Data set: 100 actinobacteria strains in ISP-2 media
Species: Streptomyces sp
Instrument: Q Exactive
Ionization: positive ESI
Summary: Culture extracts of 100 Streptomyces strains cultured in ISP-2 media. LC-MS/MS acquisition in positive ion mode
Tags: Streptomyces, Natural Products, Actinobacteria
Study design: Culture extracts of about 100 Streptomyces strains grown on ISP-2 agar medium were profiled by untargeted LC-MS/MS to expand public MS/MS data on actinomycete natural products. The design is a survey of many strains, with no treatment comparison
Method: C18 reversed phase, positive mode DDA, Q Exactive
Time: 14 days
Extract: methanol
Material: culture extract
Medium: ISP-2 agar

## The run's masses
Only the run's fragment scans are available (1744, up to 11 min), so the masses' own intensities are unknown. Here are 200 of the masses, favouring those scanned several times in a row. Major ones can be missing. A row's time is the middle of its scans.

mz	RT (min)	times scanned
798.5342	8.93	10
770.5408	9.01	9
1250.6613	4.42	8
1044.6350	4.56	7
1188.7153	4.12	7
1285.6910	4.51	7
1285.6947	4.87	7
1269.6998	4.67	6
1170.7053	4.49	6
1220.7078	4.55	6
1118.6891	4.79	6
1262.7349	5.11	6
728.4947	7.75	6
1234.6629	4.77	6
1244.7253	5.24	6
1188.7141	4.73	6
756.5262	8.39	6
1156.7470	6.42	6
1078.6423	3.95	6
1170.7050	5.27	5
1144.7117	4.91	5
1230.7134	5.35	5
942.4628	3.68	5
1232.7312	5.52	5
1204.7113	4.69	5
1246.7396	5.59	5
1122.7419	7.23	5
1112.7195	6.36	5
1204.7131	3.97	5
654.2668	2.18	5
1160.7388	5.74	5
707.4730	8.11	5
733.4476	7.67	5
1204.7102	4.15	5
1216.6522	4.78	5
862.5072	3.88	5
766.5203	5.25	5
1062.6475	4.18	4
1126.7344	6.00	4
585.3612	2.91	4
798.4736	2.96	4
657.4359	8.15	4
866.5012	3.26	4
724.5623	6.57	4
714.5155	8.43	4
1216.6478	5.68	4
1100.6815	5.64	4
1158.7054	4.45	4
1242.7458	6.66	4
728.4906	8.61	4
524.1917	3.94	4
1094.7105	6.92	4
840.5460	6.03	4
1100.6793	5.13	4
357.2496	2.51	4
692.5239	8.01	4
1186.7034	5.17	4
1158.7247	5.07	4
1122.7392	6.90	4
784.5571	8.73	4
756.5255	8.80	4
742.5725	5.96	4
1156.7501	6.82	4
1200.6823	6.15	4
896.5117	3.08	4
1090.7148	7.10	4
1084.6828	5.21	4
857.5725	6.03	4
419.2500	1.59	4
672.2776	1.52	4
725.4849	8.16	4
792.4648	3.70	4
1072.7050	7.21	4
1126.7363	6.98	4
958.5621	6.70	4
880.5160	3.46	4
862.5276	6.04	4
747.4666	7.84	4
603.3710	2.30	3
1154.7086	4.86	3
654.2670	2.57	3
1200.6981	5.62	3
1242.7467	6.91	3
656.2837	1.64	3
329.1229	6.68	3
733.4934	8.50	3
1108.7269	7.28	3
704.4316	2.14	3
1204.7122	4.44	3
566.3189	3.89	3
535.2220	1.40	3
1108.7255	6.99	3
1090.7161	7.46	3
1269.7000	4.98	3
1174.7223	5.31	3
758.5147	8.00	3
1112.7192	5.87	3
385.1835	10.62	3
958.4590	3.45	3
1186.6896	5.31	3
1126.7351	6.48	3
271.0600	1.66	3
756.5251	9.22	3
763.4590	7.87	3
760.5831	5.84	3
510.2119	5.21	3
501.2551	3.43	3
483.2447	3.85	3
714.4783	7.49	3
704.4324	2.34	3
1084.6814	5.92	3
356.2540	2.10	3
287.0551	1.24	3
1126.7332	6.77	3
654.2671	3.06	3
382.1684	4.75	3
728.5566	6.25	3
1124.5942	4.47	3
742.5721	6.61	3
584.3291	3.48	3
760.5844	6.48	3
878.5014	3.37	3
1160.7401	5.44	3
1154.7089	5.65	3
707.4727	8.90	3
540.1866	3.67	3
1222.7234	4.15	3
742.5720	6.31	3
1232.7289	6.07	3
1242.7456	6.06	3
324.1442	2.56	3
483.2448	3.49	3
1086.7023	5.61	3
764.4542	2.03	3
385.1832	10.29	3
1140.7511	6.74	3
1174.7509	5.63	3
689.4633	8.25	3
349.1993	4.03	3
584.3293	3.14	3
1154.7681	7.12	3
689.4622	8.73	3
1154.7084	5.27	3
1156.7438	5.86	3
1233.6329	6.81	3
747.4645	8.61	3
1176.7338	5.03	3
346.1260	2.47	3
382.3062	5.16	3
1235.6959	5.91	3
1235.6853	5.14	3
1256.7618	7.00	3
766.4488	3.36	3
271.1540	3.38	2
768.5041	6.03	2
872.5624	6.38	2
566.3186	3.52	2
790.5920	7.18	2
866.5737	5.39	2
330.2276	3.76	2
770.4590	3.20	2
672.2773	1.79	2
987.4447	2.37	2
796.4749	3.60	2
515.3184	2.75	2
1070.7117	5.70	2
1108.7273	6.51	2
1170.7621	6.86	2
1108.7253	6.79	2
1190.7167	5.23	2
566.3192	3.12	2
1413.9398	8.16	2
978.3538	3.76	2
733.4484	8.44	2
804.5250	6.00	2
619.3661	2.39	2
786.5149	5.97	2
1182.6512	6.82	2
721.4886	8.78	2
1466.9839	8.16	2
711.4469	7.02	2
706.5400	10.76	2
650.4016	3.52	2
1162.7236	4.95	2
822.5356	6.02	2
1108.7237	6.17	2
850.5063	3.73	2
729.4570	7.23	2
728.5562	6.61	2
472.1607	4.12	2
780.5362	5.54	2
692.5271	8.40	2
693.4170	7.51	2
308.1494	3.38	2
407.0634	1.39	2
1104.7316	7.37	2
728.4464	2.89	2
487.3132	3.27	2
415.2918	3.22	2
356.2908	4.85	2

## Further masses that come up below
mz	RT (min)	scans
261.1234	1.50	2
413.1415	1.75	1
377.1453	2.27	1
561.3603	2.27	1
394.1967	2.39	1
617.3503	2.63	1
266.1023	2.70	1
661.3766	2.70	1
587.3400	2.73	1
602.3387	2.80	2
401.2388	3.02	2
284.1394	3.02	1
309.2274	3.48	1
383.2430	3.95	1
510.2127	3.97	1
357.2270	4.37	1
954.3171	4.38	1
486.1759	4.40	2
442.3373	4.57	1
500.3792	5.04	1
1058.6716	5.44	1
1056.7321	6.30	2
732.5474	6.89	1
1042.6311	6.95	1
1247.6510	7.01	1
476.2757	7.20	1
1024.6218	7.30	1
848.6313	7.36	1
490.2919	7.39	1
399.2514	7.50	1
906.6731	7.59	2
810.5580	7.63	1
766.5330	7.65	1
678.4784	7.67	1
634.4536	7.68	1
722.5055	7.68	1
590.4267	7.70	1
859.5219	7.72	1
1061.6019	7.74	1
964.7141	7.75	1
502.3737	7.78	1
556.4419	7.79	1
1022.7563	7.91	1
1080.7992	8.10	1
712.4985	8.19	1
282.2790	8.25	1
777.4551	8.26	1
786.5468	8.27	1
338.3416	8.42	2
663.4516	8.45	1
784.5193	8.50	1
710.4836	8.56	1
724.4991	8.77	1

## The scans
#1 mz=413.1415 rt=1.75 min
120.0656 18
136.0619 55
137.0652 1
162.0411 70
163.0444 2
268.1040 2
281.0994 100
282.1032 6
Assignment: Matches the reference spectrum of N6-Threonylcarbamoyladenosine. Formula C15H20N6O8, ion [M+H]+, structure c1nc2c(NC(=O)NC(C(=O)O)C(C)O)ncnc2n1C1OC(CO)C(O)C1O. Belongs to Nucleosides, nucleotides, and analogues / Purine nucleosides.
Assigned peaks: 281.0994: C10H13N6O4+ (piece *n1cnc2c(NC(=O)NC(C(=O)O)C(C)O)ncnc21); 268.1040: C10H14N5O4+ (piece *Nc1ncnc2c1ncn2C1OC(CO)C(O)C1O); 162.0411: C6H4N5O+; 136.0619: C5H6N5+ protonated adenine; 120.0656: C4H10NO3+ (piece *NC(C(=O)O)C(C)O)

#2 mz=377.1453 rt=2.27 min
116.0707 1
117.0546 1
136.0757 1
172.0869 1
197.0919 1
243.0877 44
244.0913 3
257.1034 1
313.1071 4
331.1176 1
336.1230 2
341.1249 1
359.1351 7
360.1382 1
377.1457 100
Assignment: [M+H]+ of C17H20N4O6, probably Riboflavin, Cc1cc2nc3c(=O)[nH]c(=O)nc-3n(CC(O)C(O)C(O)CO)c2cc1C.
Candidates for C17H20N4O6 [M+H]+, with the chance of each: 0.89 Riboflavin, Cc1cc2nc3c(=O)[nH]c(=O)nc-3n(CC(O)C(O)C(O)CO)c2cc1C; 0.11 something else
Assigned peaks: 377.1457: precursor; 359.1351: C17H19N4O5+; 243.0877: C12H11N4O2+ (piece *n1c2nc(=O)[nH]c(=O)c-2nc2cc(C)c(C)cc21)

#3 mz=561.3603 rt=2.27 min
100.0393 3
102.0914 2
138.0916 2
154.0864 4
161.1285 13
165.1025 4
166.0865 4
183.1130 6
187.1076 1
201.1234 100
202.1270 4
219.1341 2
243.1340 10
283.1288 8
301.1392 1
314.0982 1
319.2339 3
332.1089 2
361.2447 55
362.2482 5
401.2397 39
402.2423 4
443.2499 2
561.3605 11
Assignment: Level 3: C25H48N6O8 | [M+H]+ | deferoxamine or isomer | CC(=O)N(O)CCCCCNC(=O)CCC(=O)N(O)CCCCCNC(=O)CCC(=O)N(O)CCCCCN.
Assigned peaks: 561.3605: precursor; 443.2499: C20H35N4O7+; 401.2397: C18H33N4O6+; 361.2447: C16H33N4O5+; 319.2339: C14H31N4O4+; 301.1392: C13H21N2O6+; 283.1288: C13H19N2O5+; 243.1340: C11H19N2O4+; 219.1341: C9H19N2O4+; 201.1234: C9H17N2O3+; 183.1130: C9H15N2O2+; 166.0865: C9H12NO2+; 165.1025: C9H13N2O+; 154.0864: C8H12NO2+; 138.0916: C8H12NO+; 102.0914: C5H12NO+; 100.0393: C4H6NO2+

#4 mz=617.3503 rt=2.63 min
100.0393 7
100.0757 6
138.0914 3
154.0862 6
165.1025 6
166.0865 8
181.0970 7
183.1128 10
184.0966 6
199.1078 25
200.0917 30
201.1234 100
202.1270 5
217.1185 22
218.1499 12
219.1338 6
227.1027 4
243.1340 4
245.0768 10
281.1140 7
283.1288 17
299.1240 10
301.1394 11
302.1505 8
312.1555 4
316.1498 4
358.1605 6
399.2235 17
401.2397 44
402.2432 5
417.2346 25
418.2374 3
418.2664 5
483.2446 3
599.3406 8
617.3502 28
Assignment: [M+H]+ of C27H48N6O10; a weak lead is O=C1CCC(=O)N(O)CCCCCNC(=O)CCC(=O)N(O)CCCCCN(O)C(=O)CCC(=O)N(O)CCCCCN1 or something close to it.
Assigned peaks: 617.3502: precursor; 599.3406: C27H47N6O9+; 418.2664: C18H36N5O6+; 417.2346: C18H33N4O7+; 358.1605: C15H24N3O7+; 302.1505: C16H20N3O3+; 301.1394: C13H21N2O6+; 283.1288: C13H19N2O5+; 245.0768: C9H13N2O6+; 219.1338: C9H19N2O4+; 218.1499: C9H20N3O3+; 217.1185: C9H17N2O4+; 201.1234: C9H17N2O3+; 200.0917: C9H14NO4+; 199.1078: C9H15N2O3+; 184.0966: C9H14NO3+; 183.1128: C9H15N2O2+; 181.0970: C9H13N2O2+; 166.0865: C9H12NO2+; 165.1025: C9H13N2O+; 154.0862: C8H12NO2+; 100.0757: C5H10NO+; 100.0393: C4H6NO2+

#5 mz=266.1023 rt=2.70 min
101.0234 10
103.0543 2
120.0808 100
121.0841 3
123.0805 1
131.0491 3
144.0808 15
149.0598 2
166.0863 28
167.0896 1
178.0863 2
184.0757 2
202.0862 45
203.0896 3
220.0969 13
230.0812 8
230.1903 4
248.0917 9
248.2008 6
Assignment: [M+H]+ of C13H15NO5, probably N-succinyl-phenylalanine, O=C(O)CCC(=O)NC(Cc1ccccc1)C(=O)O. Likely class: Carboxylic acids and derivatives.
Candidates for C13H15NO5 [M+H]+, with the chance of each: 0.74 N-succinyl-phenylalanine, O=C(O)CCC(=O)NC(Cc1ccccc1)C(=O)O; 0.26 something else
Assigned peaks: 248.0917: C13H14NO4+; 230.0812: C13H12NO3+; 220.0969: C12H14NO3+; 202.0862: C12H12NO2+; 166.0863: C9H12NO2+ (piece *NC(Cc1ccccc1)C(=O)O); 144.0808: C10H10N+; 120.0808: C8H10N+ phenylalanine immonium; 101.0234: C4H5O3+ (piece *C(=O)CCC(=O)O)

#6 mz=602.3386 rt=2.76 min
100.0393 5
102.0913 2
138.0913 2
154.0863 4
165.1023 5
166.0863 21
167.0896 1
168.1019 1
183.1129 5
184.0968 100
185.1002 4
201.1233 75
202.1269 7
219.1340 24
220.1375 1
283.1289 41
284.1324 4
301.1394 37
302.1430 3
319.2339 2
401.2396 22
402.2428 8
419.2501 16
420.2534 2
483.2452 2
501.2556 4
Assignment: [M+H]+ of C27H47N5O10; a weak lead is O=C1CCC(=O)N(O)CCCCCNC(=O)CCC(=O)N(O)CCCCCOC(=O)CCC(=O)N(O)CCCCCN1 or something close to it.
Candidates for C27H47N5O10 [M+H]+, with the chance of each: 0.28 O=C1CCC(=O)N(O)CCCCCNC(=O)CCC(=O)N(O)CCCCCOC(=O)CCC(=O)N(O)CCCCCN1; 0.72 something else
Assigned peaks: 419.2501: C18H35N4O7+; 301.1394: C13H21N2O6+; 283.1289: C13H19N2O5+; 219.1340: C9H19N2O4+; 201.1233: C9H17N2O3+; 184.0968: C9H14NO3+; 183.1129: C9H15N2O2+; 166.0863: C9H12NO2+; 165.1023: C9H13N2O+; 100.0393: C4H6NO2+

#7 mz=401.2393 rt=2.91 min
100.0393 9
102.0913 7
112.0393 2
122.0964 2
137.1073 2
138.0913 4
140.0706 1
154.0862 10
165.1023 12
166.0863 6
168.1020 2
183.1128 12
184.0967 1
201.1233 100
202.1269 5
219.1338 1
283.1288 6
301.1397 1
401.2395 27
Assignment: [M+H]+, C18H32N4O6, C1CC(=O)N(O)CCCCCNC(=O)CCC(=O)N(O)CCCCCNC1=O, Bisucaberin [level 2].
Assigned peaks: 401.2395: precursor; 283.1288: C13H19N2O5+; 219.1338: C9H19N2O4+; 201.1233: C9H17N2O3+; 184.0967: C9H14NO3+; 183.1128: C9H15N2O2+; 168.1020: C9H14NO2+; 166.0863: C9H12NO2+; 165.1023: C9H13N2O+; 154.0862: C8H12NO2+; 140.0706: C7H10NO2+; 138.0913: C8H12NO+; 137.1073: C8H13N2+; 122.0964: C8H12N+; 100.0393: C4H6NO2+

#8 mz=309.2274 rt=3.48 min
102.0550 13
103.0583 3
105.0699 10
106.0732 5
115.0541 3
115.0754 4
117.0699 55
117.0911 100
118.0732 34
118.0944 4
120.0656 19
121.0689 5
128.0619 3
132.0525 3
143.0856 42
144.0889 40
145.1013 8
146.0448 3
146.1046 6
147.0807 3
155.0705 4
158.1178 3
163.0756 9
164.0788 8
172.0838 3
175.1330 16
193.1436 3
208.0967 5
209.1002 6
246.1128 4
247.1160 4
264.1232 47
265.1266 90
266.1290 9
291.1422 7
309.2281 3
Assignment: [M+H]+ of C15H32O6; a weak lead is PPG (5), CC(O)COC(C)COC(C)COC(C)COC(C)CO or something close to it.

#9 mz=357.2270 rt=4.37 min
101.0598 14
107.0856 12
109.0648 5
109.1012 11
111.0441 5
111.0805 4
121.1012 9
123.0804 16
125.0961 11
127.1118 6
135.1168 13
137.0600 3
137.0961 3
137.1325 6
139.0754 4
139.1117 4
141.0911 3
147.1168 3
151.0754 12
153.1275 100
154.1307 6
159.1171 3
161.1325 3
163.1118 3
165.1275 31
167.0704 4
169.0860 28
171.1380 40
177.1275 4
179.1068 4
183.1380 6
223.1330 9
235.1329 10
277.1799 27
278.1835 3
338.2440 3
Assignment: [M+H]+ of C19H32O6; a weak lead is Pteridic acid C, CCC1C(O)CC2(OC1C)OC(C(C)C=CC(=O)O)C(C)C(O)C2C or something close to it.
Candidates for C19H32O6 [M+H]+, with the chance of each: 0.36 Pteridic acid C, CCC1C(O)CC2(OC1C)OC(C(C)C=CC(=O)O)C(C)C(O)C2C; 0.64 something else
Assigned peaks: 277.1799: C17H25O3+; 223.1330: C13H19O3+; 183.1380: C11H19O2+; 177.1275: C12H17O+; 171.1380: C10H19O2+; 169.0860: C9H13O3+; 167.0704: C9H11O3+; 165.1275: C11H17O+; 153.1275: C10H17O+; 151.0754: C9H11O2+; 139.0754: C8H11O2+; 137.1325: C10H17+; 135.1168: C10H15+; 127.1118: C8H15O+; 125.0961: C8H13O+; 123.0804: C8H11O+; 121.1012: C9H13+; 111.0805: C7H11O+; 111.0441: C6H7O2+; 109.1012: C8H13+; 109.0648: C7H9O+; 107.0856: C8H11+; 101.0598: C5H9O2+

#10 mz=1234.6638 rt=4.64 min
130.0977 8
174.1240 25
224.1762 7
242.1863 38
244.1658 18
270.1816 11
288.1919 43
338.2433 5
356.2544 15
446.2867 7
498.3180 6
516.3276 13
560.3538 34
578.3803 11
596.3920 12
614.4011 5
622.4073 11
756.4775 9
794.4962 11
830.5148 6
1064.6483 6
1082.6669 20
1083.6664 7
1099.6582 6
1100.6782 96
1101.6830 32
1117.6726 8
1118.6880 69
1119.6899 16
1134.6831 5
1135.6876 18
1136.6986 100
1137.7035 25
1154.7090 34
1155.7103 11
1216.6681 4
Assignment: [M+H]+ of C63H99N3O19S; a weak lead is CC(=CC=CC=CCCC=CC(C)C(O)C(C)C(O)C=CC=CC=CC=CC=CC=CCC(OS(=O)(=O)O)C(C)C(=O)CC(O)CC(O)C=CCC(O)CC(O)CC(O)C1OC1CC(O)CC(O)C=CCC(O)CC(O)CCCN=C(N)N)C(=O)O or something close to it.
Candidates for C63H99N3O19S [M+H]+, with the chance of each: 0.10 CC(=CC=CC=CCCC=CC(C)C(O)C(C)C(O)C=CC=CC=CC=CC=CC=CCC(OS(=O)(=O)O)C(C)C(=O)CC(O)CC(O)C=CCC(O)CC(O)CC(O)C1OC1CC(O)CC(O)C=CCC(O)CC(O)CCCN=C(N)N)C(=O)O; 0.05 CC(=CC=CC=CCCC=CC(C)C(O)C(C)C(O)C=CC=CC=CC=CC=CC=CC(OS(=O)(=O)O)C(C)C1(C(O)CC(O)C=CCC(O)CC(O)CC(O)C=CCC(O)CC(O)C=CCC(O)CC(O)CCCN=C(N)N)OCCO1)C(=O)O; 0.85 something else
Assigned peaks: 1154.7090: C63H100N3O16+; 1136.6986: C63H98N3O15+; 1135.6876: C60H99N2O18+; 356.2544: C18H34N3O4+; 338.2433: C18H32N3O3+; 288.1919: C13H26N3O4+; 270.1816: C13H24N3O3+; 244.1658: C11H22N3O3+; 242.1863: C12H24N3O2+; 224.1762: C12H22N3O+; 174.1240: C7H16N3O2+; 130.0977: C5H12N3O+

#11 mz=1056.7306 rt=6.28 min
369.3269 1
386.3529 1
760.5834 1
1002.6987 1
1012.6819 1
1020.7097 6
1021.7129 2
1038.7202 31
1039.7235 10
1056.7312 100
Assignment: [M+H]+ of C56H101N3O15; a weak lead is Amycin B, CNC(=N)NCCCC=CCCCC(C)CC(C)C1OC(=O)C(C)C(O)C=CC(C)C(O)CC(O)C(C)C(O)CCC(C)C(O)CC2(O)OC(CC(O)CC(O)CC(O)C(C)C(O)C=CC=CC1C)CC(O)C2O or something close to it.
Candidates for C56H101N3O15 [M+H]+, with the chance of each: 0.18 Amycin B, CNC(=N)NCCCC=CCCCC(C)CC(C)C1OC(=O)C(C)C(O)C=CC(C)C(O)CC(O)C(C)C(O)CCC(C)C(O)CC2(O)OC(CC(O)CC(O)CC(O)C(C)C(O)C=CC=CC1C)CC(O)C2O; 0.04 CN=C(N)NCCCC=CCCCC(C)CC(C)C1OC(=O)C(C)C(O)C=CC(C)C(O)C(C)C(O)C(C)C(O)CCCC(O)CC2(O)OC(CC(O)CC(O)CC(O)C(C)C(O)C=CC=CC1C)CC(O)C2O; 0.78 something else
Assigned peaks: 1056.7312: precursor; 1038.7202: C56H100N3O14+; 1020.7097: C56H98N3O13+; 386.3529: C25H44N3+

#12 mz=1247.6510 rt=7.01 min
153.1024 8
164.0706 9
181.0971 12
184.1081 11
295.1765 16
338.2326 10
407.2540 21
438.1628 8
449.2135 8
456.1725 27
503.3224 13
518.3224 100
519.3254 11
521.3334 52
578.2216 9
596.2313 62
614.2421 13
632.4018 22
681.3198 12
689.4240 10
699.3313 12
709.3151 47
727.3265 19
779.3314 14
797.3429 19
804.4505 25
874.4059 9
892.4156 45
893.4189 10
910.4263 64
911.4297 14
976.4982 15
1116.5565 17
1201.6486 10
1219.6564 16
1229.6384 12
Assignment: [M+H]+ of C57H90N12O19; a weak lead is Glycinocin A, CCC(C)C1NC(=O)C(C(C)O)NC(=O)CNC(=O)C(CC(=O)O)NC(=O)CNC(=O)C(CC(=O)O)NC(=O)CNC(=O)C2CCCCN2C(=O)C(NC(=O)C(CC(=O)O)NC(=O)C=CCCCCCCCCCC(C)C)CNC(=O)C2CCCN2C1=O or something close to it. Likely class: Carboxylic acids and derivatives.
Candidates for C57H90N12O19 [M+H]+, with the chance of each: 0.28 Glycinocin A, CCC(C)C1NC(=O)C(C(C)O)NC(=O)CNC(=O)C(CC(=O)O)NC(=O)CNC(=O)C(CC(=O)O)NC(=O)CNC(=O)C2CCCCN2C(=O)C(NC(=O)C(CC(=O)O)NC(=O)C=CCCCCCCCCCC(C)C)CNC(=O)C2CCCN2C1=O; 0.72 something else
Assigned peaks: 1229.6384: C57H89N12O18+; 1219.6564: C56H91N12O18+; 1201.6486: C56H89N12O17+; 338.2326: C19H32NO4+; 295.1765: C14H23N4O3+; 184.1081: C8H14N3O2+; 181.0971: C9H13N2O2+; 164.0706: C9H10NO2+; 153.1024: C8H13N2O+

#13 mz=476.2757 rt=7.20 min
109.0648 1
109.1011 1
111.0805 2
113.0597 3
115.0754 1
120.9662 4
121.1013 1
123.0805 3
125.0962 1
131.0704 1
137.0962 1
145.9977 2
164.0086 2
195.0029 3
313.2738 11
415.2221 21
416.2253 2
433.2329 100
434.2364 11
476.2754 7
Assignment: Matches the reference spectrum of LPE 16:0: C21H44NO7P, ion [M+Na]+. Compound class: lysophosphatidylethanolamine.
Assigned peaks: 476.2754: precursor; 433.2329: C19H39NaO7P+; 415.2221: C19H37NaO6P+; 313.2738: C19H37O3+; 195.0029: C3H9NaO6P+; 164.0086: C2H8NNaO4P+; 145.9977: C2H6NNaO3P+

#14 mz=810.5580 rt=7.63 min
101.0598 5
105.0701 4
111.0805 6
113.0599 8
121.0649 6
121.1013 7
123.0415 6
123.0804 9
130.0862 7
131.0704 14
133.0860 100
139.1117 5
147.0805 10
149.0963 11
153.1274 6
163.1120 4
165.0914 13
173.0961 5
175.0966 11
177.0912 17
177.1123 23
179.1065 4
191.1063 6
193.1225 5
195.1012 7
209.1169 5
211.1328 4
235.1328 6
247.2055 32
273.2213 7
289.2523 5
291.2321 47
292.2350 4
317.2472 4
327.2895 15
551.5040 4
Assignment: [M+NH4]+ of C41H76O14; a weak lead is CCCCCCCCCc1ccc(OCCOCCOCCOCCOCCOCCOCCOCCOCCOCCOCCOCCOCCO)cc1 or something close to it. Likely class: Phenol ethers.
Candidates for C41H76O14 [M+NH4]+, with the chance of each: 0.38 CCCCCCCCCc1ccc(OCCOCCOCCOCCOCCOCCOCCOCCOCCOCCOCCOCCOCCO)cc1; 0.06 CCC(C)CCC(CC)c1ccc(OCCOCCOCCOCCOCCOCCOCCOCCOCCOCCOCCOCCOCCO)cc1; 0.05 CCCCCCC(C)(C)c1ccc(OCCOCCOCCOCCOCCOCCOCCOCCOCCOCCOCCOCCOCCO)cc1; 0.04 CCCCCC(C)(CC)c1ccc(OCCOCCOCCOCCOCCOCCOCCOCCOCCOCCOCCOCCOCCO)cc1; 0.47 something else
Assigned peaks: 551.5040: C35H67O4+; 327.2895: C20H39O3+; 291.2321: C19H31O2+; 289.2523: C20H33O+; 273.2213: C19H29O+; 247.2055: C17H27O+; 235.1328: C14H19O3+; 209.1169: C12H17O3+; 195.1012: C11H15O3+; 193.1225: C12H17O2+; 191.1063: C12H15O2+; 177.1123: C8H17O4+; 177.0912: C11H13O2+; 175.0966: C8H15O4+; 173.0961: C12H13O+; 165.0914: C10H13O2+; 163.1120: C11H15O+; 153.1274: C10H17O+; 149.0963: C10H13O+; 147.0805: C10H11O+; 139.1117: C9H15O+; 133.0860: C6H13O3+; 131.0704: C6H11O3+; 123.0804: C8H11O+; 121.1013: C9H13+; 121.0649: C8H9O+; 113.0599: C6H9O2+; 111.0805: C7H11O+; 105.0701: C8H9+; 101.0598: C5H9O2+

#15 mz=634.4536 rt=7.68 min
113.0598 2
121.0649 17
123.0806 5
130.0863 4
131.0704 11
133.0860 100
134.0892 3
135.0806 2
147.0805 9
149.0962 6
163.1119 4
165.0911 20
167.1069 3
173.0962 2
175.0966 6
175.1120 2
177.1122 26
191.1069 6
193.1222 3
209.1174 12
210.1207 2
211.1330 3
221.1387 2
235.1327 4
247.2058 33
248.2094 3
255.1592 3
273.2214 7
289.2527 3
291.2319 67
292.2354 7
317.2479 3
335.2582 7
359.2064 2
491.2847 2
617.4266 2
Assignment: Tentatively Nonoxynol-9, CCCCCCCCCc1ccc(OCCOCCOCCOCCOCCOCCOCCOCCOCCO)cc1 (C33H60O10, [M+NH4]+). Likely class: Phenol ethers.
Candidates for C33H60O10 [M+NH4]+, with the chance of each: 0.52 Nonoxynol-9, CCCCCCCCCc1ccc(OCCOCCOCCOCCOCCOCCOCCOCCOCCO)cc1; 0.07 CCC(C)CCC(CC)c1ccc(OCCOCCOCCOCCOCCOCCOCCOCCOCCO)cc1; 0.06 CCC(C)CC(C)(CC)c1ccc(OCCOCCOCCOCCOCCOCCOCCOCCOCCO)cc1; 0.05 CCCCCCC(C)(C)c1ccc(OCCOCCOCCOCCOCCOCCOCCOCCOCCO)cc1; 0.30 something else
Assigned peaks: 335.2582: C21H35O3+; 291.2319: C19H31O2+; 273.2214: C19H29O+; 247.2058: C17H27O+; 209.1174: C12H17O3+; 191.1069: C12H15O2+; 177.1122: C8H17O4+; 175.0966: C8H15O4+; 165.0911: C10H13O2+; 149.0962: C10H13O+; 147.0805: C10H11O+; 133.0860: C6H13O3+; 131.0704: C6H11O3+; 123.0806: C8H11O+; 121.0649: C8H9O+

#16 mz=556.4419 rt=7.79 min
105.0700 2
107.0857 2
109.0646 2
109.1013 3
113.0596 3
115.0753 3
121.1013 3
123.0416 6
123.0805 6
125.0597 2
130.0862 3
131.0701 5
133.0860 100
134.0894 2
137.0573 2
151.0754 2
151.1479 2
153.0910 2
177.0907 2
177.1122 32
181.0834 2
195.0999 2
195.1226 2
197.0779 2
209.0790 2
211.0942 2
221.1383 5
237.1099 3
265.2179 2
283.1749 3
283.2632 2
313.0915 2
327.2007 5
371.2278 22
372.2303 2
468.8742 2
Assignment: [M+NH4]+ of C28H58O9; a weak lead is Octaethylene glycol monododecyl ether, CCCCCCCCCCCCOCCOCCOCCOCCOCCOCCOCCOCCO or something close to it. Likely class: Organooxygen compounds.
Assigned peaks: 371.2278: C16H35O9+; 327.2007: C14H31O8+; 221.1383: C10H21O5+; 177.1122: C8H17O4+; 133.0860: C6H13O3+; 131.0701: C6H11O3+; 123.0805: C8H11O+

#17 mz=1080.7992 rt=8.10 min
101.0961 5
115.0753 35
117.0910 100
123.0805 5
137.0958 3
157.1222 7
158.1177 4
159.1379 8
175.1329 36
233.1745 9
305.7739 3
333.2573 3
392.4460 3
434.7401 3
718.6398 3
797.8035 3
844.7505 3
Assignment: Tentatively CC(O)COC(C)COC(C)COC(C)COC(C)COC(C)COC(C)COC(C)COC(C)COC(C)COC(C)COC(C)COC(C)COC(C)COC(C)COC(C)COC(C)COC(C)CO (C54H110O19, [M+NH4]+). Likely class: Organooxygen compounds.
Candidates for C54H110O19 [M+NH4]+, with the chance of each: 0.61 CC(O)COC(C)COC(C)COC(C)COC(C)COC(C)COC(C)COC(C)COC(C)COC(C)COC(C)COC(C)COC(C)COC(C)COC(C)COC(C)COC(C)COC(C)CO; 0.39 something else
Assigned peaks: 233.1745: C12H25O4+; 175.1329: C9H19O3+; 159.1379: C9H19O2+; 157.1222: C9H17O2+; 123.0805: C8H11O+; 117.0910: C6H13O2+; 115.0753: C6H11O2+; 101.0961: C6H13O+

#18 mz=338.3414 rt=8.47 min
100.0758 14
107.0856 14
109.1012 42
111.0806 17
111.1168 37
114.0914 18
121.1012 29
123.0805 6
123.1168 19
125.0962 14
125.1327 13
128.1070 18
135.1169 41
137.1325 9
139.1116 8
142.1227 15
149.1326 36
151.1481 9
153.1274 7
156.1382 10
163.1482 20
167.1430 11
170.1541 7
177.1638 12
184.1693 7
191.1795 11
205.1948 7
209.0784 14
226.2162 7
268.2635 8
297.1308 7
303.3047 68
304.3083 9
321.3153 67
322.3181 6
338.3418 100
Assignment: [M+H]+ of C22H43NO. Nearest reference: FA 22:1 amide; the fit is partial. Belongs to fatty acid amide.
Assigned peaks: 338.3418: precursor; 321.3153: C22H41O+; 303.3047: C22H39+; 268.2635: C17H34NO+; 226.2162: C14H28NO+; 184.1693: C11H22NO+; 177.1638: C13H21+; 170.1541: C10H20NO+; 167.1430: C11H19O+; 163.1482: C12H19+; 156.1382: C9H18NO+; 153.1274: C10H17O+; 151.1481: C11H19+; 149.1326: C11H17+; 142.1227: C8H16NO+; 139.1116: C9H15O+; 137.1325: C10H17+; 135.1169: C10H15+; 128.1070: C7H14NO+; 125.1327: C9H17+; 123.1168: C9H15+; 121.1012: C9H13+; 114.0914: C6H12NO+; 111.1168: C8H15+; 109.1012: C8H13+

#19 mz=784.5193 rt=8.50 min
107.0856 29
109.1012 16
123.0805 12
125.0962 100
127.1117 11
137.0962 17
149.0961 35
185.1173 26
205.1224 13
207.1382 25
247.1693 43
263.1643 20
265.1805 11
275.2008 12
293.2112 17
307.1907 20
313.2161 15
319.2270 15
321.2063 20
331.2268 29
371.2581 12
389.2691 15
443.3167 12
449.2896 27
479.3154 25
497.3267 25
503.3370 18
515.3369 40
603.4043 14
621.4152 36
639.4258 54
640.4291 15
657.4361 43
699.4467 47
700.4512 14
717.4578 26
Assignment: [M+NH4]+ of C42H70O12; a weak lead is COC1CC(CC2CCC(C)C(C(C)C(=O)O)O2)OC2(OC(C)(C3CCC(C)(C4OC(C5OC(O)(COC(C)=O)C(C)CC5C)CC4C)O3)CC2C)C1C or something close to it.
Candidates for C42H70O12 [M+NH4]+, with the chance of each: 0.15 COC1CC(CC2CCC(C)C(C(C)C(=O)O)O2)OC2(OC(C)(C3CCC(C)(C4OC(C5OC(O)(COC(C)=O)C(C)CC5C)CC4C)O3)CC2C)C1C; 0.85 something else
Assigned peaks: 717.4578: C41H65O10+; 699.4467: C41H63O9+; 657.4361: C39H61O8+; 639.4258: C39H59O7+; 621.4152: C39H57O6+; 503.3370: C30H47O6+; 449.2896: C26H41O6+; 443.3167: C28H43O4+; 389.2691: C24H37O4+; 371.2581: C24H35O3+; 331.2268: C21H31O3+; 321.2063: C19H29O4+; 319.2270: C20H31O3+; 313.2161: C21H29O2+; 307.1907: C18H27O4+; 293.2112: C18H29O3+; 275.2008: C18H27O2+; 265.1805: C16H25O3+; 263.1643: C16H23O3+; 247.1693: C16H23O2+; 207.1382: C13H19O2+; 205.1224: C13H17O2+; 185.1173: C10H17O3+; 149.0961: C10H13O+; 137.0962: C9H13O+; 127.1117: C8H15O+; 125.0962: C8H13O+; 123.0805: C8H11O+; 109.1012: C8H13+; 107.0856: C8H11+

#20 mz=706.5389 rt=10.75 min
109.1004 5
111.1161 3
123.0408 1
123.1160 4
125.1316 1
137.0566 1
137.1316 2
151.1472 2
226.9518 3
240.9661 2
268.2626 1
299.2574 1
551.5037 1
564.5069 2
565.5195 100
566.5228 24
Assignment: PE 33:0, C38H76NO8P, [M+H]+; phosphatidylethanolamine by its class-specific fragments.
Assigned peaks: 565.5195: C36H69O4+; 109.1004: C8H13+

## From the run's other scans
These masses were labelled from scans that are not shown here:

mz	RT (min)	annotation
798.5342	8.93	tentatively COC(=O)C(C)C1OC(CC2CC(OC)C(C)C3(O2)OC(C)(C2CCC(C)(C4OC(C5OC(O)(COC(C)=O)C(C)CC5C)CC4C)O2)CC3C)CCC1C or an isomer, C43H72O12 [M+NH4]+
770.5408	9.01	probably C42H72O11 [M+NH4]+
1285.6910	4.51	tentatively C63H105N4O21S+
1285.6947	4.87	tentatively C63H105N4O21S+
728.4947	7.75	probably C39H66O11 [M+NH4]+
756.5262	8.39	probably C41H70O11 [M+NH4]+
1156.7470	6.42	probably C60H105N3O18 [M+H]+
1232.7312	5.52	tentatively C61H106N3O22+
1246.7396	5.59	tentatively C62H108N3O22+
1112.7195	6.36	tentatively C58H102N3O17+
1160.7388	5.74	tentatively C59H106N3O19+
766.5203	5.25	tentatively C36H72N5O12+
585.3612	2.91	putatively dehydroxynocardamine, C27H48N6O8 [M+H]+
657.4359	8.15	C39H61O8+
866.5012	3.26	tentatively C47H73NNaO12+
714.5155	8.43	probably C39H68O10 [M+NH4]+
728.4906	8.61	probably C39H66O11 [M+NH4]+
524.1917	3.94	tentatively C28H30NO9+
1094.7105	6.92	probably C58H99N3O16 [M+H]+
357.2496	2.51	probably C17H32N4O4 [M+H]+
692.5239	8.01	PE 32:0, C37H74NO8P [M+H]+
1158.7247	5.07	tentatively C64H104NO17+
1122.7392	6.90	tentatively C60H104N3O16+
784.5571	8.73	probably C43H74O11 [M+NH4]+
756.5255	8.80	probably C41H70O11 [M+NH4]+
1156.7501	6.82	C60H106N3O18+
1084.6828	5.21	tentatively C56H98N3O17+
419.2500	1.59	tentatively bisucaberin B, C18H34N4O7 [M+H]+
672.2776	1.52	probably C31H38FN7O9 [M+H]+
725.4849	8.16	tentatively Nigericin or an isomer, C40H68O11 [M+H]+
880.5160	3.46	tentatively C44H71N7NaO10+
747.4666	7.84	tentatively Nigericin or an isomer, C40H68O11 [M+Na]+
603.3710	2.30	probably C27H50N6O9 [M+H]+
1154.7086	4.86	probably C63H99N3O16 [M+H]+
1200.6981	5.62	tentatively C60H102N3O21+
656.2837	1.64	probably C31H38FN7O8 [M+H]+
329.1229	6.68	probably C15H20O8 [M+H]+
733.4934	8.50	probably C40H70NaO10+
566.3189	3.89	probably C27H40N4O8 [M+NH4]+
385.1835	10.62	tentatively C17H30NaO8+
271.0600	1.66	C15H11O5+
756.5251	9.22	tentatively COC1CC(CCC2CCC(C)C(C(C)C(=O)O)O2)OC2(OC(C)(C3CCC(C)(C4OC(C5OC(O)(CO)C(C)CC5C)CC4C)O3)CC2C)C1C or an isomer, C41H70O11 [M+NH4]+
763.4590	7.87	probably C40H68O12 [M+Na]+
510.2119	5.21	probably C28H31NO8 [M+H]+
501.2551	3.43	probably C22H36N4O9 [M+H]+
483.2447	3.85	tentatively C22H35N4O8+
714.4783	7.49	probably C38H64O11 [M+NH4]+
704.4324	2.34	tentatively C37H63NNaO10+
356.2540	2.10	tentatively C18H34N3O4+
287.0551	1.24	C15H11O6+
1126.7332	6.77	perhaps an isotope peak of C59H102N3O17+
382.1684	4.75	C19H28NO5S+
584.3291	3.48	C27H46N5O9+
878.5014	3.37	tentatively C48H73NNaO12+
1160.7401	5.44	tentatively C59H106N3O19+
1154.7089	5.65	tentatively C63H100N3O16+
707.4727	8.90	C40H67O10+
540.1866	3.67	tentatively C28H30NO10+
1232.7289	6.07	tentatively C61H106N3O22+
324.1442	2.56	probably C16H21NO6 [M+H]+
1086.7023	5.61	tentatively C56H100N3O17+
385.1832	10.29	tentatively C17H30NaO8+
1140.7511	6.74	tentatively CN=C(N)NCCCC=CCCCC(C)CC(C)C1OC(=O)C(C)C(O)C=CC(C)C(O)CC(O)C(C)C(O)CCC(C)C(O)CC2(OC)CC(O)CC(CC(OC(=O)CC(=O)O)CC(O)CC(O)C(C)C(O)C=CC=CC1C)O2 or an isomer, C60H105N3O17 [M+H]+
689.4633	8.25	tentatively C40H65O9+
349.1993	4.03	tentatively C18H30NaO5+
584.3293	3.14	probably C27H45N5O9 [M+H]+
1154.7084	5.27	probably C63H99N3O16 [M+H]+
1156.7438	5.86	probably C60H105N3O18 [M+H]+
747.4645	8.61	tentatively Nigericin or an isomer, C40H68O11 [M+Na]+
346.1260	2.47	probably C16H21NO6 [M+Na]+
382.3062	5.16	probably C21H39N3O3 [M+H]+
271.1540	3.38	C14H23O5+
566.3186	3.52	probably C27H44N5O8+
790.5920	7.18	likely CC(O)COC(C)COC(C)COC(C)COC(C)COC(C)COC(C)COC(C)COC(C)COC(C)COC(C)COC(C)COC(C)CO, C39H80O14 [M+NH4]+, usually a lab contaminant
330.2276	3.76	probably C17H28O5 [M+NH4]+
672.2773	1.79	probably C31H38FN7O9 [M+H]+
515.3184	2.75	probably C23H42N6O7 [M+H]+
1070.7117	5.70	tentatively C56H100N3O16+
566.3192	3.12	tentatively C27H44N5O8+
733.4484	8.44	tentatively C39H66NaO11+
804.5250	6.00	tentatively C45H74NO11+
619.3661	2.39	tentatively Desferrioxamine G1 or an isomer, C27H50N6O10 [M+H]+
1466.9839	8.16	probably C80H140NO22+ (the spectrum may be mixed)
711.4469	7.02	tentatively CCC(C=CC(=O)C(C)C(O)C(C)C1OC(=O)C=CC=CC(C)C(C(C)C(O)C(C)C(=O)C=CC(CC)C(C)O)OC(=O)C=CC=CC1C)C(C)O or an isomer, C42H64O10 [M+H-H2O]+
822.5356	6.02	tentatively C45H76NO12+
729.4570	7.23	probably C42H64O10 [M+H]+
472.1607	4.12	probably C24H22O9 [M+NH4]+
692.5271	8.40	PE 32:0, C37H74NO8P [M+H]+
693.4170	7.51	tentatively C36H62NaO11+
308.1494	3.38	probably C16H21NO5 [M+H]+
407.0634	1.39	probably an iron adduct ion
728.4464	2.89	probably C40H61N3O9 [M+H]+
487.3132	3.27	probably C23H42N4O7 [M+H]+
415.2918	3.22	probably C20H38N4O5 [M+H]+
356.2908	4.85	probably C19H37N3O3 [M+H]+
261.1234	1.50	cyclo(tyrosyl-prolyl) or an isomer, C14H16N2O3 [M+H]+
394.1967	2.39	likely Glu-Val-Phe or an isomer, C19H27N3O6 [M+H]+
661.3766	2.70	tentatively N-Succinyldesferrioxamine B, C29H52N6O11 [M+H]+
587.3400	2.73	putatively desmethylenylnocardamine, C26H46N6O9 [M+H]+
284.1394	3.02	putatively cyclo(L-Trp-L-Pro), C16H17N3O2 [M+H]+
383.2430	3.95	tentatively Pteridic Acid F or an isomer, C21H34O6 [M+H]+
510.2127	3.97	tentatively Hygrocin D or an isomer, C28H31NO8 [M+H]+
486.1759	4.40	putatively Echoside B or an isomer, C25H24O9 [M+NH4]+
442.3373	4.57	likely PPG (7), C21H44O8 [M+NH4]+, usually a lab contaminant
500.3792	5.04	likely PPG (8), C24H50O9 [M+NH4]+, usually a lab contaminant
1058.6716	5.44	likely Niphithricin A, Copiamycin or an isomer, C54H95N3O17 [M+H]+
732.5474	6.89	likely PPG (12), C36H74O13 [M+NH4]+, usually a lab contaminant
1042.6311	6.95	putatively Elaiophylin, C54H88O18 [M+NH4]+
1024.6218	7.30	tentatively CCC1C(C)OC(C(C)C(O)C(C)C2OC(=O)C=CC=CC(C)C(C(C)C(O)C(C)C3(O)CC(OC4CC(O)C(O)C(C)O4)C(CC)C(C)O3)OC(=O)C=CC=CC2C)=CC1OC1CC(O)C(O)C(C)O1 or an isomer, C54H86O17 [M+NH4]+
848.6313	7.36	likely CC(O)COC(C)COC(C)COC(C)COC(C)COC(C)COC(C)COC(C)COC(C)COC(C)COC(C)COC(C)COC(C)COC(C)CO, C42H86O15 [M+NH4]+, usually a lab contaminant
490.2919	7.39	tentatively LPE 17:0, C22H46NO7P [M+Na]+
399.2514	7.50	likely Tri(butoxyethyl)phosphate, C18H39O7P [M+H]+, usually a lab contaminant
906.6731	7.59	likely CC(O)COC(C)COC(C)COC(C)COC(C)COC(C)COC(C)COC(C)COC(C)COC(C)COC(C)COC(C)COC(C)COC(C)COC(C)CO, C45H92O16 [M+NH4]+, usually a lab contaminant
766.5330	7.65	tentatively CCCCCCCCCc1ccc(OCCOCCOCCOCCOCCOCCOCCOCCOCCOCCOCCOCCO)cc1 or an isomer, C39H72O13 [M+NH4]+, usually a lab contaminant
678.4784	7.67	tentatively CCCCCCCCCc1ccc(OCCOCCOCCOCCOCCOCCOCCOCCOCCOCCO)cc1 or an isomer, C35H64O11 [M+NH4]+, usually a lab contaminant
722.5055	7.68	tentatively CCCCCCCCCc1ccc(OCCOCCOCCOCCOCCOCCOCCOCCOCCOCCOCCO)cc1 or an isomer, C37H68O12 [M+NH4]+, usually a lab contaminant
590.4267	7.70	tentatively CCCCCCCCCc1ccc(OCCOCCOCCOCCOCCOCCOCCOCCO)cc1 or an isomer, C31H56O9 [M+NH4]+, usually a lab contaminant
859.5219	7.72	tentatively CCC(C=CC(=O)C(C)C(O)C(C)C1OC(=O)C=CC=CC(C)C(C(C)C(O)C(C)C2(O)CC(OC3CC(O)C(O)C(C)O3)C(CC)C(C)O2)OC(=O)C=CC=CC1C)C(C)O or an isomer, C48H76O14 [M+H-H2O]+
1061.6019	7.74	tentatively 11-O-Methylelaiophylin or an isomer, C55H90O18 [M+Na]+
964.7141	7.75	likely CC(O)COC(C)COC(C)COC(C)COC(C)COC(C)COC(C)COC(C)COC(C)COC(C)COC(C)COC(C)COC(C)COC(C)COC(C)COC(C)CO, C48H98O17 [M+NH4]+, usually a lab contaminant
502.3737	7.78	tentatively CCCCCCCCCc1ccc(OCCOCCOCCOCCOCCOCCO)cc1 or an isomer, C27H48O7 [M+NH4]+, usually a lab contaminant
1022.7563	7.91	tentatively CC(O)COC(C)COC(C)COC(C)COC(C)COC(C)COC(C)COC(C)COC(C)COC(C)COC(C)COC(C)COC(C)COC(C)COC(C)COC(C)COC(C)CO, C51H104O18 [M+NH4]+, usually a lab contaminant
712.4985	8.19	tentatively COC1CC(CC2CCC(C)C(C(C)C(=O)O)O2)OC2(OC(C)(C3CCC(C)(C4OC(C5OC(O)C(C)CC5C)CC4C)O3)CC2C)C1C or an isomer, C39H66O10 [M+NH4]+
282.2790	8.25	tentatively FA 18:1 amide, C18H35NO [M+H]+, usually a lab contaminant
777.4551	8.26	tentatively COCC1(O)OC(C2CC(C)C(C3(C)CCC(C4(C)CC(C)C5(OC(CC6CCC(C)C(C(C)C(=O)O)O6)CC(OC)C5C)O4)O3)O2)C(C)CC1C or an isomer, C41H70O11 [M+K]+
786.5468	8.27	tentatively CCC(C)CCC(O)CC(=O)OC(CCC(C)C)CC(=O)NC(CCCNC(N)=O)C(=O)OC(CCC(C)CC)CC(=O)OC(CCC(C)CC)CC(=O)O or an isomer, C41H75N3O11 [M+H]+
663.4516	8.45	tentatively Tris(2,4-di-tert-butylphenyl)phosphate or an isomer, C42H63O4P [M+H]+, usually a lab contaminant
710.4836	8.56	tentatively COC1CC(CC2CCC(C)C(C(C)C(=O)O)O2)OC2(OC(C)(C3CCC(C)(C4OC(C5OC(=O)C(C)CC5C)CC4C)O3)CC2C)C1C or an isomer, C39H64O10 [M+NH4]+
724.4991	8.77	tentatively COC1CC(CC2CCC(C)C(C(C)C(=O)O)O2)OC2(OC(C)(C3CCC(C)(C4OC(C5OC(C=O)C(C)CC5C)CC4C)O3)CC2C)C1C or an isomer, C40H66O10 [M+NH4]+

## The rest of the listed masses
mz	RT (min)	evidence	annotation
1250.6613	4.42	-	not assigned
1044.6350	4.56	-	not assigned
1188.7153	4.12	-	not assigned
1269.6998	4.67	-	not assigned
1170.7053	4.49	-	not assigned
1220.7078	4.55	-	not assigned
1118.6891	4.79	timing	probably [M+H-2H2O]+ of the molecule that gives 1154.7086 (C63H99N3O16)
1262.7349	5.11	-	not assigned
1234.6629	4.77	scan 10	tentatively CC(=CC=CC=CCCC=CC(C)C(O)C(C)C(O)C=CC=CC=CC=CC=CC=CCC(OS(=O)(=O)O)C(C)C(=O)CC(O)CC(O)C=CCC(O)CC(O)CC(O)C1OC1CC(O)CC(O)C=CCC(O)CC(O)CCCN=C(N)N)C(=O)O or an isomer, C63H99N3O19S [M+H]+
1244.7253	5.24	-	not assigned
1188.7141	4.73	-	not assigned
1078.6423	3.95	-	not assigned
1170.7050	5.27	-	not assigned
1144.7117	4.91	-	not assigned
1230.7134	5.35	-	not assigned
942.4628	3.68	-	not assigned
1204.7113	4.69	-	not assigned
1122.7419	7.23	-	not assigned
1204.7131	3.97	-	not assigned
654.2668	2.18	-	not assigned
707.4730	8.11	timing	probably [M+H-H2O]+ of the molecule that gives 725.4849 (tentatively Nigericin or an isomer)
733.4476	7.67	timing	probably [M+Na]+ of the molecule that gives 728.4947 (C39H66O11)
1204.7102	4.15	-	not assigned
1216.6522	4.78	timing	probably [M+H-H2O]+ of the molecule that gives 1234.6629 (C63H99N3O19S)
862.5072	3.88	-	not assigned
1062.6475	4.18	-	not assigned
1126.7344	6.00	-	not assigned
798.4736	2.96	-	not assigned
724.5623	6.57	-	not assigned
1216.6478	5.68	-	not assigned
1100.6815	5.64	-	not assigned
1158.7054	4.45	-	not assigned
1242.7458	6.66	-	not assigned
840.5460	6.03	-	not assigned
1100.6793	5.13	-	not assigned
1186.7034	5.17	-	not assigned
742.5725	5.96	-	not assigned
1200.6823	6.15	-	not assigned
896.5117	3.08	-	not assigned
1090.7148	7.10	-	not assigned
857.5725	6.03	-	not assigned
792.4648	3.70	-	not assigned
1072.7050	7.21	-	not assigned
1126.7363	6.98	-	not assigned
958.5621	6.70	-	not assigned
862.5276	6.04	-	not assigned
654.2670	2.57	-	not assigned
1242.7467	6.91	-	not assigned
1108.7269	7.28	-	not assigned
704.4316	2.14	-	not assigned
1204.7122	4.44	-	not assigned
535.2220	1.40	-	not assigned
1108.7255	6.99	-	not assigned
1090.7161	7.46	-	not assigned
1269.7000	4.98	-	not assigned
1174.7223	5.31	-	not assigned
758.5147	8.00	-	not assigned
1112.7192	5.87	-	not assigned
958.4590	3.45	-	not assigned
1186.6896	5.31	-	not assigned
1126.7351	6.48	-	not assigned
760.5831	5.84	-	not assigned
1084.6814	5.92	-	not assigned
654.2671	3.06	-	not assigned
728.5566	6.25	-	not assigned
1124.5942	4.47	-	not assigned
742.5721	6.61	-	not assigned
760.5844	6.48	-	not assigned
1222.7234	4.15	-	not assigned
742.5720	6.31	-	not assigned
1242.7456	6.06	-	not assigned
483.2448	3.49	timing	probably [M+H-H2O]+ of the molecule that gives 501.2551 (C22H36N4O9)
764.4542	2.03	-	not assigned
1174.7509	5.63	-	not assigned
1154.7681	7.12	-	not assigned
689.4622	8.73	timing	probably [M+H-H2O]+ of the molecule that gives 724.4991 (C40H66O10)
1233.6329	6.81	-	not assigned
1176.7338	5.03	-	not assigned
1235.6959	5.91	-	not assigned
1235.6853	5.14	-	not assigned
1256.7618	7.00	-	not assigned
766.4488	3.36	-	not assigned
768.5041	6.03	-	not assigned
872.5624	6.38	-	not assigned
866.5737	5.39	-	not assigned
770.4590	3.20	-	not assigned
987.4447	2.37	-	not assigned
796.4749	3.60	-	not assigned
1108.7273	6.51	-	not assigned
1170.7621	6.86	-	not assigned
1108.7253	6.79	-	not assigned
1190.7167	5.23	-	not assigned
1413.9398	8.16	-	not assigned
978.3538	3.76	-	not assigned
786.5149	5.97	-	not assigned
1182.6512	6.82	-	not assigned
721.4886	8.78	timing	probably [M+H-H2O]+ of the molecule that gives 756.5255 (C41H70O11)
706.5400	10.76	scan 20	PE 33:0, C38H76NO8P [M+H]+
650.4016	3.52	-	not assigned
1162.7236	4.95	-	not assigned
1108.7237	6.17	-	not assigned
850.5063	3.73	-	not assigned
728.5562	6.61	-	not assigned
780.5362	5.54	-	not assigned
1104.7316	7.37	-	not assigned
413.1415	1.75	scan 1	putatively N6-Threonylcarbamoyladenosine, C15H20N6O8 [M+H]+
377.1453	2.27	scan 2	likely Riboflavin, C17H20N4O6 [M+H]+
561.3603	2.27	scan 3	tentatively deferoxamine or an isomer, C25H48N6O8 [M+H]+
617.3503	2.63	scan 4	tentatively O=C1CCC(=O)N(O)CCCCCNC(=O)CCC(=O)N(O)CCCCCN(O)C(=O)CCC(=O)N(O)CCCCCN1 or an isomer, C27H48N6O10 [M+H]+
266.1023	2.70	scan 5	likely N-succinyl-phenylalanine, C13H15NO5 [M+H]+
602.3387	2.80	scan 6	tentatively O=C1CCC(=O)N(O)CCCCCNC(=O)CCC(=O)N(O)CCCCCOC(=O)CCC(=O)N(O)CCCCCN1 or an isomer, C27H47N5O10 [M+H]+
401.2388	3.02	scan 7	putatively Bisucaberin, C18H32N4O6 [M+H]+
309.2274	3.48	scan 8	tentatively PPG (5) or an isomer, C15H32O6 [M+H]+, usually a lab contaminant
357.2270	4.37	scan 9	tentatively Pteridic acid C or an isomer, C19H32O6 [M+H]+
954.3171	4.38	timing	probably [2M+NH4]+ of the molecule that gives 486.1759 (putatively Echoside B or an isomer)
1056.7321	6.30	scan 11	tentatively Amycin B or an isomer, C56H101N3O15 [M+H]+
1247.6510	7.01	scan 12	tentatively Glycinocin A or an isomer, C57H90N12O19 [M+H]+
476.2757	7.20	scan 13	putatively LPE 16:0, C21H44NO7P [M+Na]+
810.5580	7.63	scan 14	tentatively CCCCCCCCCc1ccc(OCCOCCOCCOCCOCCOCCOCCOCCOCCOCCOCCOCCOCCO)cc1 or an isomer, C41H76O14 [M+NH4]+, usually a lab contaminant
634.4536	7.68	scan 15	tentatively Nonoxynol-9, C33H60O10 [M+NH4]+, usually a lab contaminant
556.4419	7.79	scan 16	tentatively Octaethylene glycol monododecyl ether or an isomer, C28H58O9 [M+NH4]+, usually a lab contaminant
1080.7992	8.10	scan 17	tentatively CC(O)COC(C)COC(C)COC(C)COC(C)COC(C)COC(C)COC(C)COC(C)COC(C)COC(C)COC(C)COC(C)COC(C)COC(C)COC(C)COC(C)COC(C)CO, C54H110O19 [M+NH4]+, usually a lab contaminant
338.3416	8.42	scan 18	tentatively FA 22:1 amide or an isomer, C22H43NO [M+H]+, usually a lab contaminant
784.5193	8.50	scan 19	tentatively COC1CC(CC2CCC(C)C(C(C)C(=O)O)O2)OC2(OC(C)(C3CCC(C)(C4OC(C5OC(O)(COC(C)=O)C(C)CC5C)CC4C)O3)CC2C)C1C or an isomer, C42H70O12 [M+NH4]+

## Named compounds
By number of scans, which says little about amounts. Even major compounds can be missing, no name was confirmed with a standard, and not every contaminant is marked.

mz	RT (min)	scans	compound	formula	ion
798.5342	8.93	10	tentatively COC(=O)C(C)C1OC(CC2CC(OC)C(C)C3(O2)OC(C)(C2CCC(C)(C4OC(C5OC(O)(COC(C)=O)C(C)CC5C)CC4C)O2)CC3C)CCC1C or an isomer	C43H72O12	[M+NH4]+
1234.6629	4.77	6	tentatively CC(=CC=CC=CCCC=CC(C)C(O)C(C)C(O)C=CC=CC=CC=CC=CC=CCC(OS(=O)(=O)O)C(C)C(=O)CC(O)CC(O)C=CCC(O)CC(O)CC(O)C1OC1CC(O)CC(O)C=CCC(O)CC(O)CCCN=C(N)N)C(=O)O or an isomer	C63H99N3O19S	[M+H]+
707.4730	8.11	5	tentatively Nigericin or an isomer	C40H68O11	probably [M+H-H2O]+
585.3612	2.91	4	putatively dehydroxynocardamine	C27H48N6O8	[M+H]+
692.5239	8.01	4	PE 32:0	C37H74NO8P	[M+H]+
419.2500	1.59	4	tentatively bisucaberin B	C18H34N4O7	[M+H]+
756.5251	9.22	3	tentatively COC1CC(CCC2CCC(C)C(C(C)C(=O)O)O2)OC2(OC(C)(C3CCC(C)(C4OC(C5OC(O)(CO)C(C)CC5C)CC4C)O3)CC2C)C1C or an isomer	C41H70O11	[M+NH4]+
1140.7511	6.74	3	tentatively CN=C(N)NCCCC=CCCCC(C)CC(C)C1OC(=O)C(C)C(O)C=CC(C)C(O)CC(O)C(C)C(O)CCC(C)C(O)CC2(OC)CC(O)CC(CC(OC(=O)CC(=O)O)CC(O)CC(O)C(C)C(O)C=CC=CC1C)O2 or an isomer	C60H105N3O17	[M+H]+
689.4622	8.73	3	tentatively COC1CC(CC2CCC(C)C(C(C)C(=O)O)O2)OC2(OC(C)(C3CCC(C)(C4OC(C5OC(C=O)C(C)CC5C)CC4C)O3)CC2C)C1C or an isomer	C40H66O10	probably [M+H-H2O]+
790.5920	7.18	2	likely CC(O)COC(C)COC(C)COC(C)COC(C)COC(C)COC(C)COC(C)COC(C)COC(C)COC(C)COC(C)COC(C)CO, usually a lab contaminant	C39H80O14	[M+NH4]+
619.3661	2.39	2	tentatively Desferrioxamine G1 or an isomer	C27H50N6O10	[M+H]+
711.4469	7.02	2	tentatively CCC(C=CC(=O)C(C)C(O)C(C)C1OC(=O)C=CC=CC(C)C(C(C)C(O)C(C)C(=O)C=CC(CC)C(C)O)OC(=O)C=CC=CC1C)C(C)O or an isomer	C42H64O10	[M+H-H2O]+
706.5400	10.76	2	PE 33:0	C38H76NO8P	[M+H]+
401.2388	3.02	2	putatively Bisucaberin	C18H32N4O6	[M+H]+
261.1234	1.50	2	cyclo(tyrosyl-prolyl) or an isomer	C14H16N2O3	[M+H]+
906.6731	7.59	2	likely CC(O)COC(C)COC(C)COC(C)COC(C)COC(C)COC(C)COC(C)COC(C)COC(C)COC(C)COC(C)COC(C)COC(C)COC(C)CO, usually a lab contaminant	C45H92O16	[M+NH4]+
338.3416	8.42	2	tentatively FA 22:1 amide or an isomer, usually a lab contaminant	C22H43NO	[M+H]+
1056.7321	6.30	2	tentatively Amycin B or an isomer	C56H101N3O15	[M+H]+
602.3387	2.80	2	tentatively O=C1CCC(=O)N(O)CCCCCNC(=O)CCC(=O)N(O)CCCCCOC(=O)CCC(=O)N(O)CCCCCN1 or an isomer	C27H47N5O10	[M+H]+
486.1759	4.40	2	putatively Echoside B or an isomer	C25H24O9	[M+NH4]+
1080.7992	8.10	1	tentatively CC(O)COC(C)COC(C)COC(C)COC(C)COC(C)COC(C)COC(C)COC(C)COC(C)COC(C)COC(C)COC(C)COC(C)COC(C)COC(C)COC(C)COC(C)CO, usually a lab contaminant	C54H110O19	[M+NH4]+
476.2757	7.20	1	putatively LPE 16:0	C21H44NO7P	[M+Na]+
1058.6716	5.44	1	likely Niphithricin A, Copiamycin or an isomer	C54H95N3O17	[M+H]+
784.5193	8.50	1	tentatively COC1CC(CC2CCC(C)C(C(C)C(=O)O)O2)OC2(OC(C)(C3CCC(C)(C4OC(C5OC(O)(COC(C)=O)C(C)CC5C)CC4C)O3)CC2C)C1C or an isomer	C42H70O12	[M+NH4]+
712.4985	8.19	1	tentatively COC1CC(CC2CCC(C)C(C(C)C(=O)O)O2)OC2(OC(C)(C3CCC(C)(C4OC(C5OC(O)C(C)CC5C)CC4C)O3)CC2C)C1C or an isomer	C39H66O10	[M+NH4]+
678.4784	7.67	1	tentatively CCCCCCCCCc1ccc(OCCOCCOCCOCCOCCOCCOCCOCCOCCOCCO)cc1 or an isomer, usually a lab contaminant	C35H64O11	[M+NH4]+
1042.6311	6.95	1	putatively Elaiophylin	C54H88O18	[M+NH4]+
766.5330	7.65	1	tentatively CCCCCCCCCc1ccc(OCCOCCOCCOCCOCCOCCOCCOCCOCCOCCOCCOCCO)cc1 or an isomer, usually a lab contaminant	C39H72O13	[M+NH4]+
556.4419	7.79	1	tentatively Octaethylene glycol monododecyl ether or an isomer, usually a lab contaminant	C28H58O9	[M+NH4]+
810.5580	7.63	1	tentatively CCCCCCCCCc1ccc(OCCOCCOCCOCCOCCOCCOCCOCCOCCOCCOCCOCCOCCO)cc1 or an isomer, usually a lab contaminant	C41H76O14	[M+NH4]+
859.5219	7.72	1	tentatively CCC(C=CC(=O)C(C)C(O)C(C)C1OC(=O)C=CC=CC(C)C(C(C)C(O)C(C)C2(O)CC(OC3CC(O)C(O)C(C)O3)C(CC)C(C)O2)OC(=O)C=CC=CC1C)C(C)O or an isomer	C48H76O14	[M+H-H2O]+
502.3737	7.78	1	tentatively CCCCCCCCCc1ccc(OCCOCCOCCOCCOCCOCCO)cc1 or an isomer, usually a lab contaminant	C27H48O7	[M+NH4]+
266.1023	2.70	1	likely N-succinyl-phenylalanine	C13H15NO5	[M+H]+
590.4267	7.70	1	tentatively CCCCCCCCCc1ccc(OCCOCCOCCOCCOCCOCCOCCOCCO)cc1 or an isomer, usually a lab contaminant	C31H56O9	[M+NH4]+
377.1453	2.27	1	likely Riboflavin	C17H20N4O6	[M+H]+
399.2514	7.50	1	likely Tri(butoxyethyl)phosphate, usually a lab contaminant	C18H39O7P	[M+H]+
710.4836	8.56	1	tentatively COC1CC(CC2CCC(C)C(C(C)C(=O)O)O2)OC2(OC(C)(C3CCC(C)(C4OC(C5OC(=O)C(C)CC5C)CC4C)O3)CC2C)C1C or an isomer	C39H64O10	[M+NH4]+
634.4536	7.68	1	tentatively Nonoxynol-9, usually a lab contaminant	C33H60O10	[M+NH4]+
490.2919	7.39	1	tentatively LPE 17:0	C22H46NO7P	[M+Na]+
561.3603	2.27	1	tentatively deferoxamine or an isomer	C25H48N6O8	[M+H]+
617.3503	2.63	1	tentatively O=C1CCC(=O)N(O)CCCCCNC(=O)CCC(=O)N(O)CCCCCN(O)C(=O)CCC(=O)N(O)CCCCCN1 or an isomer	C27H48N6O10	[M+H]+
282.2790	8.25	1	tentatively FA 18:1 amide, usually a lab contaminant	C18H35NO	[M+H]+
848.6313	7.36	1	likely CC(O)COC(C)COC(C)COC(C)COC(C)COC(C)COC(C)COC(C)COC(C)COC(C)COC(C)COC(C)COC(C)COC(C)CO, usually a lab contaminant	C42H86O15	[M+NH4]+
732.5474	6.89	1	likely PPG (12), usually a lab contaminant	C36H74O13	[M+NH4]+
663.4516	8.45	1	tentatively Tris(2,4-di-tert-butylphenyl)phosphate or an isomer, usually a lab contaminant	C42H63O4P	[M+H]+
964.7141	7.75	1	likely CC(O)COC(C)COC(C)COC(C)COC(C)COC(C)COC(C)COC(C)COC(C)COC(C)COC(C)COC(C)COC(C)COC(C)COC(C)COC(C)CO, usually a lab contaminant	C48H98O17	[M+NH4]+
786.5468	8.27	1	tentatively CCC(C)CCC(O)CC(=O)OC(CCC(C)C)CC(=O)NC(CCCNC(N)=O)C(=O)OC(CCC(C)CC)CC(=O)OC(CCC(C)CC)CC(=O)O or an isomer	C41H75N3O11	[M+H]+
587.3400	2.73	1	putatively desmethylenylnocardamine	C26H46N6O9	[M+H]+
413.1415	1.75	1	putatively N6-Threonylcarbamoyladenosine	C15H20N6O8	[M+H]+
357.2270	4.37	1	tentatively Pteridic acid C or an isomer	C19H32O6	[M+H]+
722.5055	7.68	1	tentatively CCCCCCCCCc1ccc(OCCOCCOCCOCCOCCOCCOCCOCCOCCOCCOCCO)cc1 or an isomer, usually a lab contaminant	C37H68O12	[M+NH4]+
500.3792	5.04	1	likely PPG (8), usually a lab contaminant	C24H50O9	[M+NH4]+
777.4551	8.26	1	tentatively COCC1(O)OC(C2CC(C)C(C3(C)CCC(C4(C)CC(C)C5(OC(CC6CCC(C)C(C(C)C(=O)O)O6)CC(OC)C5C)O4)O3)O2)C(C)CC1C or an isomer	C41H70O11	[M+K]+
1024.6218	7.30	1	tentatively CCC1C(C)OC(C(C)C(O)C(C)C2OC(=O)C=CC=CC(C)C(C(C)C(O)C(C)C3(O)CC(OC4CC(O)C(O)C(C)O4)C(CC)C(C)O3)OC(=O)C=CC=CC2C)=CC1OC1CC(O)C(O)C(C)O1 or an isomer	C54H86O17	[M+NH4]+
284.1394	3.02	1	putatively cyclo(L-Trp-L-Pro)	C16H17N3O2	[M+H]+
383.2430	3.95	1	tentatively Pteridic Acid F or an isomer	C21H34O6	[M+H]+
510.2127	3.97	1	tentatively Hygrocin D or an isomer	C28H31NO8	[M+H]+
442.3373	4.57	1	likely PPG (7), usually a lab contaminant	C21H44O8	[M+NH4]+
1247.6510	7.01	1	tentatively Glycinocin A or an isomer	C57H90N12O19	[M+H]+
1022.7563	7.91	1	tentatively CC(O)COC(C)COC(C)COC(C)COC(C)COC(C)COC(C)COC(C)COC(C)COC(C)COC(C)COC(C)COC(C)COC(C)COC(C)COC(C)COC(C)CO, usually a lab contaminant	C51H104O18	[M+NH4]+
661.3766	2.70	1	tentatively N-Succinyldesferrioxamine B	C29H52N6O11	[M+H]+
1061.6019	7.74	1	tentatively 11-O-Methylelaiophylin or an isomer	C55H90O18	[M+Na]+
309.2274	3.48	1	tentatively PPG (5) or an isomer, usually a lab contaminant	C15H32O6	[M+H]+
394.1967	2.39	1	likely Glu-Val-Phe or an isomer	C19H27N3O6	[M+H]+